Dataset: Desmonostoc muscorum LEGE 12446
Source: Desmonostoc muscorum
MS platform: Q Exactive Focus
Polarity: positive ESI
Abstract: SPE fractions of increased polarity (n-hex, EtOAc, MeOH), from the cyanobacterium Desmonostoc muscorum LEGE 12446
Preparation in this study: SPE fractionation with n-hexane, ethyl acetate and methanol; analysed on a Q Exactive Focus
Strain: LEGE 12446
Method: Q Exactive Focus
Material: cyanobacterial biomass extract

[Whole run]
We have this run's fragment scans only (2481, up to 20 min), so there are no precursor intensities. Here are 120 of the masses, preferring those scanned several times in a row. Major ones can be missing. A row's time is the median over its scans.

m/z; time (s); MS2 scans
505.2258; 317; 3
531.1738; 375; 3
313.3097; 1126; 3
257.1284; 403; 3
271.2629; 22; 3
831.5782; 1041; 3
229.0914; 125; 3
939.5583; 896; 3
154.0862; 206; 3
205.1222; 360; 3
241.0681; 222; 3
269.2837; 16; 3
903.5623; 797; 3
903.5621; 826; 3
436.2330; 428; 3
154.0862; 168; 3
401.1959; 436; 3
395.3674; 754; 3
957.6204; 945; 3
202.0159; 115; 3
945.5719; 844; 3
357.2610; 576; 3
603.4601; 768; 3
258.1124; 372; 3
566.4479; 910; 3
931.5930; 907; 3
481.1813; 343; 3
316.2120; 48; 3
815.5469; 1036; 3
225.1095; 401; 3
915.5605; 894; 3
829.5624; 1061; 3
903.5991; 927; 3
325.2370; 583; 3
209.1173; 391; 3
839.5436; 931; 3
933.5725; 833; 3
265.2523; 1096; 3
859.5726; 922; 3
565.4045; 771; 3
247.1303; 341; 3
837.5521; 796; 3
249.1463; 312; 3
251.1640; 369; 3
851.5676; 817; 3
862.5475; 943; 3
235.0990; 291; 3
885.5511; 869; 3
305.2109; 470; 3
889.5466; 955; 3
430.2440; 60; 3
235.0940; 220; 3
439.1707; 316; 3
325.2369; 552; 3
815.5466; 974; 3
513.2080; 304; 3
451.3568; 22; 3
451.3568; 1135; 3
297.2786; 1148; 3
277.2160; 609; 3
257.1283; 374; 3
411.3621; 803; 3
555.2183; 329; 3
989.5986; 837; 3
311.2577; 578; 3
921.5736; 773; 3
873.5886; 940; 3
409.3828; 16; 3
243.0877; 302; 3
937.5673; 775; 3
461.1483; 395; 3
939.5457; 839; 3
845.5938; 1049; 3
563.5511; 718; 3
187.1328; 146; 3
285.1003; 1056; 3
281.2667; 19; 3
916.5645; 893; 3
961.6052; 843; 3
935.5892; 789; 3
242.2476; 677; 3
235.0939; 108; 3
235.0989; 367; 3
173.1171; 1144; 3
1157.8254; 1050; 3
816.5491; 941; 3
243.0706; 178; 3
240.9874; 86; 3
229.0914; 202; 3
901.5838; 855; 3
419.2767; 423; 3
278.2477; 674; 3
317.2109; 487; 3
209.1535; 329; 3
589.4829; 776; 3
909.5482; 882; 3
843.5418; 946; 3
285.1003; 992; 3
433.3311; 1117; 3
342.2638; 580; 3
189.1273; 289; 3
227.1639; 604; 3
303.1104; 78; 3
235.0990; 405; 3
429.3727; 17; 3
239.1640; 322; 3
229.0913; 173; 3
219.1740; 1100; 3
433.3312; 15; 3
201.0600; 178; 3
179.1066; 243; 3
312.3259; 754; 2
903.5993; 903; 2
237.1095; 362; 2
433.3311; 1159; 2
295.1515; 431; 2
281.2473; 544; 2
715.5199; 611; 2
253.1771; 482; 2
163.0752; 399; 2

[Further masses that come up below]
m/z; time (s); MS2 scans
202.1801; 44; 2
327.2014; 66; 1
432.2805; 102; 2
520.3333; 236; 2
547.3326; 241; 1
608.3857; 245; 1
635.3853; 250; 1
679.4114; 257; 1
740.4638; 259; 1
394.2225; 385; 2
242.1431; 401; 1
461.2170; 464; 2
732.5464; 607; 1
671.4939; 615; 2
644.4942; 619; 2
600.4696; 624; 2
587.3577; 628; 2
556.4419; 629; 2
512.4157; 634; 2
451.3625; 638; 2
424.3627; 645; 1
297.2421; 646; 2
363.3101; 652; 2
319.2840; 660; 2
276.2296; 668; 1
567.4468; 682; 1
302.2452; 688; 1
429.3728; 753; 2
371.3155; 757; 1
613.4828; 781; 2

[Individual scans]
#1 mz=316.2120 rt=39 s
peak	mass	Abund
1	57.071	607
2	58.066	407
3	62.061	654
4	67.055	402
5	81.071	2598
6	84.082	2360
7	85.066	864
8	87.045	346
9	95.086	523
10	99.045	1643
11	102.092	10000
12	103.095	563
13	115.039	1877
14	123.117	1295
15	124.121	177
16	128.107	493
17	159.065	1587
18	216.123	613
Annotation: Tentatively COC(=O)CCC(=O)OCCN1C(C)(C)CC(O)CC1(C)C (C16H29NO5, [M+H]+). (p = 0.53).
Structure candidates for C16H29NO5 [M+H]+, most likely first:
COC(=O)CCC(=O)OCCN1C(C)(C)CC(O)CC1(C)C, p=53%
CC1(C)CC(O)CC(C)(C)N1CCOC(=O)CCCC(=O)O (in silico), p=4%
other, p=43%
Peaks:
128.107: C7H14NO+
123.117: C9H15+
115.039: C5H7O3+
102.092: C5H12NO+
99.045: C5H7O2+
95.086: C7H11+
85.066: C5H9O+
84.082: C5H10N+
81.071: C6H9+
67.055: C5H7+
62.061: C2H8NO+
58.066: C3H8N+
57.071: C4H9+

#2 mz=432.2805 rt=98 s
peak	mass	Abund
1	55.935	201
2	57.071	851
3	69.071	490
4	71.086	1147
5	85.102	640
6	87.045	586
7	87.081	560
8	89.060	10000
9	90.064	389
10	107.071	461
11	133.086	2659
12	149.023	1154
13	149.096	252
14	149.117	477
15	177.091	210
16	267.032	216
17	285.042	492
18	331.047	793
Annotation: Likely Nonaethylene glycol, OCCOCCOCCOCCOCCOCCOCCOCCOCCO (C18H38O10, [M+NH4]+). (p = 0.84).
Structure candidates for C18H38O10 [M+NH4]+, most likely first:
Nonaethylene glycol, OCCOCCOCCOCCOCCOCCOCCOCCOCCO, p=84%
other, p=16%
Peaks:
133.086: C6H13O3+
107.071: C4H11O3+
89.060: C4H9O2+
87.081: C5H11O+
87.045: C4H7O2+
85.102: C6H13+
71.086: C5H11+
69.071: C5H9+
57.071: C4H9+

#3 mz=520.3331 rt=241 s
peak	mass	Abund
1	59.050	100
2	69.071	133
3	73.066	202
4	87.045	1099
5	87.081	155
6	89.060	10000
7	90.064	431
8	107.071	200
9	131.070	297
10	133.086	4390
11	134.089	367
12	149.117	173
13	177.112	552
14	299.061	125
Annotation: undecaethylene glycol, C22H46O12, [M+NH4]+, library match (level 2). SMILES OCCOCCOCCOCCOCCOCCOCCOCCOCCOCCOCCO.
Peaks:
133.086: C6H13O3+
131.070: C6H11O3+
89.060: C4H9O2+
87.045: C4H7O2+
73.066: C4H9O+

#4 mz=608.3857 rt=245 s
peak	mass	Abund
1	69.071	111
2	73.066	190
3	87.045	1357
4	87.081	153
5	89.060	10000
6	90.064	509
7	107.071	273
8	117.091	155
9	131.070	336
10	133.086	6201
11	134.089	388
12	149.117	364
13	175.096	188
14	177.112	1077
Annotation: Best structure, with high confidence: HO-PEG13-OH, OCCOCCOCCOCCOCCOCCOCCOCCOCCOCCOCCOCCOCCO (C26H54O14, [M+NH4]+). (p = 0.97).
Structure candidates for C26H54O14 [M+NH4]+, most likely first:
HO-PEG13-OH, OCCOCCOCCOCCOCCOCCOCCOCCOCCOCCOCCOCCOCCO, p=97%
other, p=3%
Peaks:
133.086: C6H13O3+
89.060: C4H9O2+
87.045: C4H7O2+

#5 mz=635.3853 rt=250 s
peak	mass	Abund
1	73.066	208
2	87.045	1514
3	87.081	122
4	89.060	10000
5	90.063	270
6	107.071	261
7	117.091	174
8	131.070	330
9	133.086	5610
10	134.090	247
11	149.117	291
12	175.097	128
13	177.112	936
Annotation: Likely HO-PEG14-OH, OCCOCCOCCOCCOCCOCCOCCOCCOCCOCCOCCOCCOCCOCCO (C28H58O15, [M+H]+). (p = 0.83). Likely class: Organooxygen compounds.
Structure candidates for C28H58O15 [M+H]+, most likely first:
HO-PEG14-OH, OCCOCCOCCOCCOCCOCCOCCOCCOCCOCCOCCOCCOCCOCCO, p=83%
other, p=17%
Peaks:
133.086: C6H13O3+
89.060: C4H9O2+
87.045: C4H7O2+

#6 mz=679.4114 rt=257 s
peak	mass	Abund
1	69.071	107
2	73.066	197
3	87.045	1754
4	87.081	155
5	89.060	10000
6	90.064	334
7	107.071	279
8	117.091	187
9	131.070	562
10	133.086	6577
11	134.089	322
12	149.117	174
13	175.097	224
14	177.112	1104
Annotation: Likely HO-PEG15-OH, OCCOCCOCCOCCOCCOCCOCCOCCOCCOCCOCCOCCOCCOCCOCCO (C30H62O16, [M+H]+). (p = 0.86). Likely class: Organooxygen compounds.
Structure candidates for C30H62O16 [M+H]+, most likely first:
HO-PEG15-OH, OCCOCCOCCOCCOCCOCCOCCOCCOCCOCCOCCOCCOCCOCCOCCO, p=86%
other, p=14%
Peaks:
133.086: C6H13O3+
131.070: C6H11O3+
89.060: C4H9O2+
87.045: C4H7O2+

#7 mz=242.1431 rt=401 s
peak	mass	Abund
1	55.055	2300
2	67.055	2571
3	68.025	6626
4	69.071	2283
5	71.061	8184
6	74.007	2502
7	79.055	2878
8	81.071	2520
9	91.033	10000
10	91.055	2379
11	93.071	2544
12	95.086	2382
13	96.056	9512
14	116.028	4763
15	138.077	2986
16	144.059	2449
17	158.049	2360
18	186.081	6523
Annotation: C10H19N5S, [M+H]+: Terbutryn or an isomer (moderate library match). CCNc1nc(NC(C)(C)C)nc(SC)n1.
Peaks:
144.059: C5H10N3S+
138.077: C5H8N5+
116.028: C3H6N3S+
96.056: C4H6N3+
91.033: C2H7N2S+
74.007: C2H4NS+
71.061: C3H7N2+

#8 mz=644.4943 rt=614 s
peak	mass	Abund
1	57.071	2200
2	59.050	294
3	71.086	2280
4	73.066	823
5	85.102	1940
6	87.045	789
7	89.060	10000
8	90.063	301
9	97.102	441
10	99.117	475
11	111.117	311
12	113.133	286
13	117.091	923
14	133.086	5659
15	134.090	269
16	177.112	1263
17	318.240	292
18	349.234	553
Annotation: Tentatively CCCCCCCCCCCCOCCOCCOCCOCCOCCOCCOCCOCCOCCOCCO or a related isomer (C32H66O11, [M+NH4]+). (p = 0.54). Likely class: Organooxygen compounds.
Peaks:
133.086: C6H13O3+
117.091: C6H13O2+
99.117: C7H15+
97.102: C7H13+
89.060: C4H9O2+
87.045: C4H7O2+
85.102: C6H13+
73.066: C4H9O+
71.086: C5H11+
57.071: C4H9+

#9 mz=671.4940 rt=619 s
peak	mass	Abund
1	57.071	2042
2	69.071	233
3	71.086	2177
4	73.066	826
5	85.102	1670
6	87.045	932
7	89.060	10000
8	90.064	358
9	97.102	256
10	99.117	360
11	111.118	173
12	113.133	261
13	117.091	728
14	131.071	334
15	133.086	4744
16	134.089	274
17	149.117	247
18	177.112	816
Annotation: Tentatively CCCCCCCCCCCCOCCOCCOCCOCCOCCOCCOCCOCCOCCOCCOCCO or a related isomer (C34H70O12, [M+H]+). (p = 0.52). Likely class: Organooxygen compounds.
Peaks:
133.086: C6H13O3+
117.091: C6H13O2+
89.060: C4H9O2+
87.045: C4H7O2+
85.102: C6H13+
73.066: C4H9O+
71.086: C5H11+
57.071: C4H9+

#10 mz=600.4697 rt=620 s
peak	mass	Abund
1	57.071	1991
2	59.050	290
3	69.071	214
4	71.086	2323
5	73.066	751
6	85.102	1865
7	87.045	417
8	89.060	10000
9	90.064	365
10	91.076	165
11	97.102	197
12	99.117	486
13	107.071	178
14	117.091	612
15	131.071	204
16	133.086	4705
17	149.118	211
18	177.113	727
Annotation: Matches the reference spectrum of Polidocanol. Formula C30H62O10, ion [M+NH4]+, structure CCCCCCCCCCCCOCCOCCOCCOCCOCCOCCOCCOCCOCCO. Chain, branch and double-bond positions are not determined. Class: Organic oxygen compounds > Organooxygen compounds.
Peaks:
177.113: C8H17O4+
133.086: C6H13O3+
131.071: C6H11O3+
117.091: C6H13O2+
107.071: C4H11O3+
99.117: C7H15+
97.102: C7H13+
91.076: C4H11O2+
89.060: C4H9O2+
87.045: C4H7O2+
85.102: C6H13+
73.066: C4H9O+
71.086: C5H11+
69.071: C5H9+
57.071: C4H9+

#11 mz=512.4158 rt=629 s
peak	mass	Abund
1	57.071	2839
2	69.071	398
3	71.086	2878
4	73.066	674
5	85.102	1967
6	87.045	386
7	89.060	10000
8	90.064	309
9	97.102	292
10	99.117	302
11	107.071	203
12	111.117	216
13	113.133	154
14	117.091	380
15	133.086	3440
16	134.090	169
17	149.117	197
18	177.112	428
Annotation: Tentatively Dodecylheptaglycol, CCCCCCCCCCCCOCCOCCOCCOCCOCCOCCOCCO or a related isomer (C26H54O8, [M+NH4]+). (p = 0.54). Likely class: Organooxygen compounds.
Peaks:
177.112: C8H17O4+
133.086: C6H13O3+
89.060: C4H9O2+
85.102: C6H13+
73.066: C4H9O+
71.086: C5H11+
57.071: C4H9+

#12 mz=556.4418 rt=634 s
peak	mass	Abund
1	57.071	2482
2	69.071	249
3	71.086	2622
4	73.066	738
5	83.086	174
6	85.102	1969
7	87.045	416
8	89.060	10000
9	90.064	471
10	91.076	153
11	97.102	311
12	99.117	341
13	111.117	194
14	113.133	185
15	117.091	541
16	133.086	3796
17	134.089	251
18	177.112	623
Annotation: [M+NH4]+ of C28H58O9; probably Octaethylene glycol monododecyl ether, CCCCCCCCCCCCOCCOCCOCCOCCOCCOCCOCCOCCO or a near isomer. (p = 0.74). Likely class: Organooxygen compounds.
Peaks:
133.086: C6H13O3+
117.091: C6H13O2+
89.060: C4H9O2+
87.045: C4H7O2+
85.102: C6H13+
73.066: C4H9O+
71.086: C5H11+
57.071: C4H9+

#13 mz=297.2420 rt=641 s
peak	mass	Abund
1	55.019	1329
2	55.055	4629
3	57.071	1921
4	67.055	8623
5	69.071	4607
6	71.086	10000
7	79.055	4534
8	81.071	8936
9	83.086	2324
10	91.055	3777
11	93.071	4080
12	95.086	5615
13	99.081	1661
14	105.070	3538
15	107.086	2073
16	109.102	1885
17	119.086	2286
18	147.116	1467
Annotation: Tentatively the lipid FA 18:2;O (C18H32O3, [M+H]+). (p = 0.59).
Peaks:
119.086: C9H11+
109.102: C8H13+
107.086: C8H11+
105.070: C8H9+
99.081: C6H11O+
95.086: C7H11+
93.071: C7H9+
91.055: C7H7+
83.086: C6H11+
81.071: C6H9+
79.055: C6H7+
71.086: C5H11+
69.071: C5H9+
67.055: C5H7+
57.071: C4H9+
55.055: C4H7+
55.019: C3H3O+

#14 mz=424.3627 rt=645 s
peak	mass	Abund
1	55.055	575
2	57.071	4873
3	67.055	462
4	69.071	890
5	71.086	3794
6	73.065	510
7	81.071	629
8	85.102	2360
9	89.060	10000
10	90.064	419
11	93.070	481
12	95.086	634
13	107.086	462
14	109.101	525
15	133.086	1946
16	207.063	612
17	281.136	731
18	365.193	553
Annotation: Tentatively Laureth-5, CCCCCCCCCCCCOCCOCCOCCOCCOCCO or a related isomer (C22H46O6, [M+NH4]+). (p = 0.64). Likely class: Organooxygen compounds.
Peaks:
109.101: C8H13+
107.086: C8H11+
95.086: C7H11+
93.070: C7H9+
85.102: C6H13+
81.071: C6H9+
73.065: C4H9O+
71.086: C5H11+
69.071: C5H9+
67.055: C5H7+
57.071: C4H9+
55.055: C4H7+

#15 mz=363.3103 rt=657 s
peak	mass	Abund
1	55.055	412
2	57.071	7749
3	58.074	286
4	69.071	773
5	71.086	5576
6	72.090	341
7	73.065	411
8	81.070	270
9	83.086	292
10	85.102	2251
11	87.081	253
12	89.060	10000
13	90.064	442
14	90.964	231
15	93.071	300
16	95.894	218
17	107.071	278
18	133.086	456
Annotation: [M+H]+ of C20H42O5; probably 3,6,9,12-Tetraoxatetracosan-1-ol, CCCCCCCCCCCCOCCOCCOCCOCCO or a near isomer. (p = 0.87). Likely class: Organooxygen compounds.
Peaks:
85.102: C6H13+
73.065: C4H9O+
71.086: C5H11+
69.071: C5H9+
57.071: C4H9+
55.055: C4H7+

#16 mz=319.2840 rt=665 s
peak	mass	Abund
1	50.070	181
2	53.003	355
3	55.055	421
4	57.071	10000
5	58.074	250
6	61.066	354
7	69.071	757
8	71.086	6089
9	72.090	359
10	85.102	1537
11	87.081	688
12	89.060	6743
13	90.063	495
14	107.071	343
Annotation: [M+H]+ of Triethylene Glycol Monododecyl Ether (C18H38O4); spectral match. CCCCCCCCCCCCOCCOCCOCCO Branching and double-bond position are not determined by this spectrum.
Peaks:
85.102: C6H13+
71.086: C5H11+
69.071: C5H9+
57.071: C4H9+

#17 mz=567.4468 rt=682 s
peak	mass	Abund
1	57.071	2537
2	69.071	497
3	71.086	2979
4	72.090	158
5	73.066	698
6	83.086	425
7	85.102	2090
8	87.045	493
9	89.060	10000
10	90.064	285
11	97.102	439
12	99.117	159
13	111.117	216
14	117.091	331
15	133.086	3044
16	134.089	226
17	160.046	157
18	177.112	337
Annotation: Tentatively CCCCCCCCCCCCCCOCCOCCOCCOCCOCCOCCOCCOCCO or a related isomer (C30H62O9, [M+H]+). (p = 0.52). Likely class: Organooxygen compounds.
Peaks:
133.086: C6H13O3+
97.102: C7H13+
89.060: C4H9O2+
87.045: C4H7O2+
85.102: C6H13+
83.086: C6H11+
73.066: C4H9O+
71.086: C5H11+
69.071: C5H9+
57.071: C4H9+

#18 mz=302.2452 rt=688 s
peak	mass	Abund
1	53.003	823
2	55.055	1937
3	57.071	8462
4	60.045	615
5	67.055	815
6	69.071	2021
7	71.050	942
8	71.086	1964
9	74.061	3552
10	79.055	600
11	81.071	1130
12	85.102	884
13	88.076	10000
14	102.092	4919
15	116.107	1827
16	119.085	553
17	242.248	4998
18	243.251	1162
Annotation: Tentatively the lipid FA 18:2 amide (C18H33NO, [M+Na]+). Another ion of the same compound would help confirm this. (p = 0.61).
Peaks:
119.085: C9H11+
116.107: C6H14NO+
102.092: C5H12NO+
88.076: C4H10NO+
85.102: C6H13+
81.071: C6H9+
79.055: C6H7+
74.061: C3H8NO+
71.086: C5H11+
71.050: C4H7O+
69.071: C5H9+
67.055: C5H7+
60.045: C2H6NO+
57.071: C4H9+
55.055: C4H7+
53.003: C3HO+

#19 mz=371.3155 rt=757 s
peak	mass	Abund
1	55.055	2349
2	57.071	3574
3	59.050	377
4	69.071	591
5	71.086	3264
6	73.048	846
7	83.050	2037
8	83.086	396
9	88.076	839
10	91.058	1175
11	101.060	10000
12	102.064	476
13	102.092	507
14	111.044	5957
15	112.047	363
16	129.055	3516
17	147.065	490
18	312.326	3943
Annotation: Likely Di(2-ethylhexyl) adipate, CCCCC(CC)COC(=O)CCCCC(=O)OCC(CC)CCCC (C22H42O4, [M+H]+). (p = 0.83). Likely class: Fatty Acyls.
Structure candidates for C22H42O4 [M+H]+, most likely first:
Di(2-ethylhexyl) adipate, CCCCC(CC)COC(=O)CCCCC(=O)OCC(CC)CCCC, p=83%
other, p=17%
Peaks:
129.055: C6H9O3+
111.044: C6H7O2+
101.060: C5H9O2+
83.050: C5H7O+
71.086: C5H11+
69.071: C5H9+
57.071: C4H9+
55.055: C4H7+

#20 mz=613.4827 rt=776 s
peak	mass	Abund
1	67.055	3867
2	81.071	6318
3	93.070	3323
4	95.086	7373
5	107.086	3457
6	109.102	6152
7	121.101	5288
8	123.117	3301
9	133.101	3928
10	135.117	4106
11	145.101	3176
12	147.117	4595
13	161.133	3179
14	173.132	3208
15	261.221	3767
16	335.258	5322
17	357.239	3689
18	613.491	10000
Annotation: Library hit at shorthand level: DG 36:6 | C39H64O5 | [M+H]+. Belongs to diacylglycerol.
Peaks:
613.491: C39H65O5+ precursor
161.133: C12H17+
135.117: C10H15+
133.101: C10H13+
123.117: C9H15+
121.101: C9H13+
109.102: C8H13+
107.086: C8H11+
95.086: C7H11+
93.070: C7H9+
81.071: C6H9+
67.055: C5H7+

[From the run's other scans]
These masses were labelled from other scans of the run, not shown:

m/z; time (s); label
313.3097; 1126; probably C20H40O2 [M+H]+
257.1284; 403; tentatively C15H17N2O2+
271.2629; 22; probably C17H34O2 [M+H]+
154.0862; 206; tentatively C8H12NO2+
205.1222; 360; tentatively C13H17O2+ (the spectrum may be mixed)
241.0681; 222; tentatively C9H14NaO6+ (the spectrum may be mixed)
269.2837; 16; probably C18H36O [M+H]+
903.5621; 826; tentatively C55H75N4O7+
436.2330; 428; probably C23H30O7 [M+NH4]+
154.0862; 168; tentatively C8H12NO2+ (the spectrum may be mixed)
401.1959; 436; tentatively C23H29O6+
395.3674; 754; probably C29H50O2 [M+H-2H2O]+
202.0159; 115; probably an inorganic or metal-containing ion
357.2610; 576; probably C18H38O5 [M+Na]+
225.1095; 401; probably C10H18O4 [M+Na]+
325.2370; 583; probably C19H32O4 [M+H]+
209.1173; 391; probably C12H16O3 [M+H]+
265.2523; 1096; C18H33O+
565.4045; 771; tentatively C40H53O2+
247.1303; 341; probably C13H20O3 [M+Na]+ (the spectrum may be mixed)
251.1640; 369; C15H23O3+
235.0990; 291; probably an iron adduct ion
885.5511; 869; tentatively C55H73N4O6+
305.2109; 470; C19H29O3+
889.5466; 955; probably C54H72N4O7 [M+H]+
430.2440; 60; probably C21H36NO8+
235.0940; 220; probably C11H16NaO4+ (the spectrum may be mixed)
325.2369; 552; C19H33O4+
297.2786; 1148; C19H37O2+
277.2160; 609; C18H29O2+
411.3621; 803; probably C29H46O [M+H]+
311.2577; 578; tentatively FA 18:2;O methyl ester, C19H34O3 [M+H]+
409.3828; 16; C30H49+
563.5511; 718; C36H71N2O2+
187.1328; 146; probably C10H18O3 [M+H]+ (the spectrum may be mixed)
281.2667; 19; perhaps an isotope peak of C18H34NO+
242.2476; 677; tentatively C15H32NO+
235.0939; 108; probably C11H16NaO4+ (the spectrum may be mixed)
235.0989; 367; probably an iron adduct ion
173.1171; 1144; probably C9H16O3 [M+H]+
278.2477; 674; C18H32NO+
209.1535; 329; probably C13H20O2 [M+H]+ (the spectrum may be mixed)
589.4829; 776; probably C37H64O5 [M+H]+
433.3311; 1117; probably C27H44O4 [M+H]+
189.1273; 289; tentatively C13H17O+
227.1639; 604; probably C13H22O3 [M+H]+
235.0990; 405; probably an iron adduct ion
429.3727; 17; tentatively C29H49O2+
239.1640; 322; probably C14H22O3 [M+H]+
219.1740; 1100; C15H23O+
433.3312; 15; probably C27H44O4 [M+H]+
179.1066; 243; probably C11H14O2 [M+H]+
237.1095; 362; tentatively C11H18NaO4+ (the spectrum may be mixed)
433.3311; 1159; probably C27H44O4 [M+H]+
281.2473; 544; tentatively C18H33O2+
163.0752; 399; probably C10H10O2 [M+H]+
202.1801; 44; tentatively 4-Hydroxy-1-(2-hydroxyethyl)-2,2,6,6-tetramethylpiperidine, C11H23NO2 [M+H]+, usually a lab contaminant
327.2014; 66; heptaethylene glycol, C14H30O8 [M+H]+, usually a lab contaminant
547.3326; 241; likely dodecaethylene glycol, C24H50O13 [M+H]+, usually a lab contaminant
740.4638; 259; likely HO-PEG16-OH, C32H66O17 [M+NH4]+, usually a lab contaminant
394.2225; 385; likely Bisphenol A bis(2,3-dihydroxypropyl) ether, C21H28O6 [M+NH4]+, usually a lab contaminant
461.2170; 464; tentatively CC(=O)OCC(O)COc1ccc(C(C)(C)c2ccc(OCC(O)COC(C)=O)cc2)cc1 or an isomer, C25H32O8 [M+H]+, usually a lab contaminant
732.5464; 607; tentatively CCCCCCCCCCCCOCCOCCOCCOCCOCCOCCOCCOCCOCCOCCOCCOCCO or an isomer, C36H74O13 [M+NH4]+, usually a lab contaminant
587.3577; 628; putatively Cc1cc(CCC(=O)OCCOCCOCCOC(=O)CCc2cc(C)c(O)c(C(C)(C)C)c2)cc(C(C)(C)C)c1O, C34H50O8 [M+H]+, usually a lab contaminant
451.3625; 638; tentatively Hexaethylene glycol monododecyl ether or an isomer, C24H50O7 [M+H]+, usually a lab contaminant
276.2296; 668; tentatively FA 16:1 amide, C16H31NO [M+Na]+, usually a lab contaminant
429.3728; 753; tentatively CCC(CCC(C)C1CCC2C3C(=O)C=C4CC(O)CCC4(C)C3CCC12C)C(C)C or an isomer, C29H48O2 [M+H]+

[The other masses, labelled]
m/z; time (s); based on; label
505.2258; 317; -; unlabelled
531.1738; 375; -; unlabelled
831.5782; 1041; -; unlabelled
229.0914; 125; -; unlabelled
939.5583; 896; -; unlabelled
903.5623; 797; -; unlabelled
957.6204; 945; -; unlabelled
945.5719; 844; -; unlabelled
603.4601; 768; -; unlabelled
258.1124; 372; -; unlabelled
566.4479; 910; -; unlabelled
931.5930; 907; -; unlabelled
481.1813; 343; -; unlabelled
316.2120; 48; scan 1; tentatively COC(=O)CCC(=O)OCCN1C(C)(C)CC(O)CC1(C)C, C16H29NO5 [M+H]+, usually a lab contaminant
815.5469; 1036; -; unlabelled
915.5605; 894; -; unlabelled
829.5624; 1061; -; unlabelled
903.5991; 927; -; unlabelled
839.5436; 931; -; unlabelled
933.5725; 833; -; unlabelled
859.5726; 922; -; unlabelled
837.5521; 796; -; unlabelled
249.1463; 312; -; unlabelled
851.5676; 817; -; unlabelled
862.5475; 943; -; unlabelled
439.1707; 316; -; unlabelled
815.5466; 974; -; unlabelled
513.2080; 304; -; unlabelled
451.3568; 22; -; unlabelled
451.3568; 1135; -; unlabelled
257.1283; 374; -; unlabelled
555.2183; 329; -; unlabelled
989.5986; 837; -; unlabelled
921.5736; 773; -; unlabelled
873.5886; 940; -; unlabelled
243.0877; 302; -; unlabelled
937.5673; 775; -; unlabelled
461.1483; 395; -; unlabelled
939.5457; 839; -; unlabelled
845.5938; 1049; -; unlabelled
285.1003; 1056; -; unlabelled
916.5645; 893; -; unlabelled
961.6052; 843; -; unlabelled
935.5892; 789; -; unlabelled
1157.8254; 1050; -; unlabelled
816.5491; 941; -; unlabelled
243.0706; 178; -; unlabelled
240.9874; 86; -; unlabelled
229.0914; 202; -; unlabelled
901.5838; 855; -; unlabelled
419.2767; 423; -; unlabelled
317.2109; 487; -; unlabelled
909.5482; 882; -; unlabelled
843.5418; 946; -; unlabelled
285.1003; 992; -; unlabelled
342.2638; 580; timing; probably [M+NH4]+ of the molecule that gives 325.2370 (C19H32O4)
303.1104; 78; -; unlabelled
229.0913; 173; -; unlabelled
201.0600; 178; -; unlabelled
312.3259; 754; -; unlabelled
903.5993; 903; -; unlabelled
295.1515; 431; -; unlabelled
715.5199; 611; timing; probably [M+H]+ of the molecule that gives 732.5464 (C36H74O13), usually a lab contaminant
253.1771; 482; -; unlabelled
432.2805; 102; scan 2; likely Nonaethylene glycol, C18H38O10 [M+NH4]+, usually a lab contaminant
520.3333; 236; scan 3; putatively undecaethylene glycol, C22H46O12 [M+NH4]+, usually a lab contaminant
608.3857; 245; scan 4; HO-PEG13-OH, C26H54O14 [M+NH4]+, usually a lab contaminant
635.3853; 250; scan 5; likely HO-PEG14-OH, C28H58O15 [M+H]+, usually a lab contaminant
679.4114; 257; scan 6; likely HO-PEG15-OH, C30H62O16 [M+H]+, usually a lab contaminant
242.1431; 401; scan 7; tentatively Terbutryn or an isomer, C10H19N5S [M+H]+
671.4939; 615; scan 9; tentatively CCCCCCCCCCCCOCCOCCOCCOCCOCCOCCOCCOCCOCCOCCOCCO or an isomer, C34H70O12 [M+H]+, usually a lab contaminant
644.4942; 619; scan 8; tentatively CCCCCCCCCCCCOCCOCCOCCOCCOCCOCCOCCOCCOCCOCCO or an isomer, C32H66O11 [M+NH4]+, usually a lab contaminant
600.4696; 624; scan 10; putatively Polidocanol or an isomer, C30H62O10 [M+NH4]+, usually a lab contaminant
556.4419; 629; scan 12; likely Octaethylene glycol monododecyl ether or an isomer, C28H58O9 [M+NH4]+, usually a lab contaminant
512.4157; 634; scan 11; tentatively Dodecylheptaglycol or an isomer, C26H54O8 [M+NH4]+, usually a lab contaminant
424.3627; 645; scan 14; tentatively Laureth-5 or an isomer, C22H46O6 [M+NH4]+, usually a lab contaminant
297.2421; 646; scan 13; tentatively FA 18:2;O, C18H32O3 [M+H]+
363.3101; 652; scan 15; likely 3,6,9,12-Tetraoxatetracosan-1-ol or an isomer, C20H42O5 [M+H]+, usually a lab contaminant
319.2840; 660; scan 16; putatively Triethylene Glycol Monododecyl Ether or an isomer, C18H38O4 [M+H]+, usually a lab contaminant
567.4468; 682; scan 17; tentatively CCCCCCCCCCCCCCOCCOCCOCCOCCOCCOCCOCCOCCO or an isomer, C30H62O9 [M+H]+, usually a lab contaminant
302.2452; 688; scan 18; tentatively FA 18:2 amide, C18H33NO [M+Na]+
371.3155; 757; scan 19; likely Di(2-ethylhexyl) adipate, C22H42O4 [M+H]+, usually a lab contaminant
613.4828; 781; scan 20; putatively DG 36:6, C39H64O5 [M+H]+

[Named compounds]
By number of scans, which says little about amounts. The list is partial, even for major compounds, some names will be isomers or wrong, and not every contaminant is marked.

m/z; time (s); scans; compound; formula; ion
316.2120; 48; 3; tentatively COC(=O)CCC(=O)OCCN1C(C)(C)CC(O)CC1(C)C, usually a lab contaminant; C16H29NO5; [M+H]+
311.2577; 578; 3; tentatively FA 18:2;O methyl ester; C19H34O3; [M+H]+
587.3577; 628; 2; putatively Cc1cc(CCC(=O)OCCOCCOCCOC(=O)CCc2cc(C)c(O)c(C(C)(C)C)c2)cc(C(C)(C)C)c1O, usually a lab contaminant; C34H50O8; [M+H]+
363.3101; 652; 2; likely 3,6,9,12-Tetraoxatetracosan-1-ol or an isomer, usually a lab contaminant; C20H42O5; [M+H]+
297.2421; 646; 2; tentatively FA 18:2;O; C18H32O3; [M+H]+
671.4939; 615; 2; tentatively CCCCCCCCCCCCOCCOCCOCCOCCOCCOCCOCCOCCOCCOCCOCCO or an isomer, usually a lab contaminant; C34H70O12; [M+H]+
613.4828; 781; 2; putatively DG 36:6; C39H64O5; [M+H]+
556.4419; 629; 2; likely Octaethylene glycol monododecyl ether or an isomer, usually a lab contaminant; C28H58O9; [M+NH4]+
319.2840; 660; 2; putatively Triethylene Glycol Monododecyl Ether or an isomer, usually a lab contaminant; C18H38O4; [M+H]+
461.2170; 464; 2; tentatively CC(=O)OCC(O)COc1ccc(C(C)(C)c2ccc(OCC(O)COC(C)=O)cc2)cc1 or an isomer, usually a lab contaminant; C25H32O8; [M+H]+
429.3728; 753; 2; tentatively CCC(CCC(C)C1CCC2C3C(=O)C=C4CC(O)CCC4(C)C3CCC12C)C(C)C or an isomer; C29H48O2; [M+H]+
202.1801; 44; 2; tentatively 4-Hydroxy-1-(2-hydroxyethyl)-2,2,6,6-tetramethylpiperidine, usually a lab contaminant; C11H23NO2; [M+H]+
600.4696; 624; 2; putatively Polidocanol or an isomer, usually a lab contaminant; C30H62O10; [M+NH4]+
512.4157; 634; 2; tentatively Dodecylheptaglycol or an isomer, usually a lab contaminant; C26H54O8; [M+NH4]+
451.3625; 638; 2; tentatively Hexaethylene glycol monododecyl ether or an isomer, usually a lab contaminant; C24H50O7; [M+H]+
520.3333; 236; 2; putatively undecaethylene glycol, usually a lab contaminant; C22H46O12; [M+NH4]+
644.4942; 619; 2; tentatively CCCCCCCCCCCCOCCOCCOCCOCCOCCOCCOCCOCCOCCOCCO or an isomer, usually a lab contaminant; C32H66O11; [M+NH4]+
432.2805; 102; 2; likely Nonaethylene glycol, usually a lab contaminant; C18H38O10; [M+NH4]+
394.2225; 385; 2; likely Bisphenol A bis(2,3-dihydroxypropyl) ether, usually a lab contaminant; C21H28O6; [M+NH4]+
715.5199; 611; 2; tentatively CCCCCCCCCCCCOCCOCCOCCOCCOCCOCCOCCOCCOCCOCCOCCOCCO or an isomer, usually a lab contaminant; C36H74O13; probably [M+H]+
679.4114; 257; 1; likely HO-PEG15-OH, usually a lab contaminant; C30H62O16; [M+H]+
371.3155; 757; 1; likely Di(2-ethylhexyl) adipate, usually a lab contaminant; C22H42O4; [M+H]+
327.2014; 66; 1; heptaethylene glycol, usually a lab contaminant; C14H30O8; [M+H]+
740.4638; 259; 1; likely HO-PEG16-OH, usually a lab contaminant; C32H66O17; [M+NH4]+
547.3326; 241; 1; likely dodecaethylene glycol, usually a lab contaminant; C24H50O13; [M+H]+
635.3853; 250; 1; likely HO-PEG14-OH, usually a lab contaminant; C28H58O15; [M+H]+
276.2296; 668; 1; tentatively FA 16:1 amide, usually a lab contaminant; C16H31NO; [M+Na]+
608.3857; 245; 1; HO-PEG13-OH, usually a lab contaminant; C26H54O14; [M+NH4]+
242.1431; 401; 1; tentatively Terbutryn or an isomer; C10H19N5S; [M+H]+
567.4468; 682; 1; tentatively CCCCCCCCCCCCCCOCCOCCOCCOCCOCCOCCOCCOCCO or an isomer, usually a lab contaminant; C30H62O9; [M+H]+
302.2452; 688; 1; tentatively FA 18:2 amide; C18H33NO; [M+Na]+
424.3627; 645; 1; tentatively Laureth-5 or an isomer, usually a lab contaminant; C22H46O6; [M+NH4]+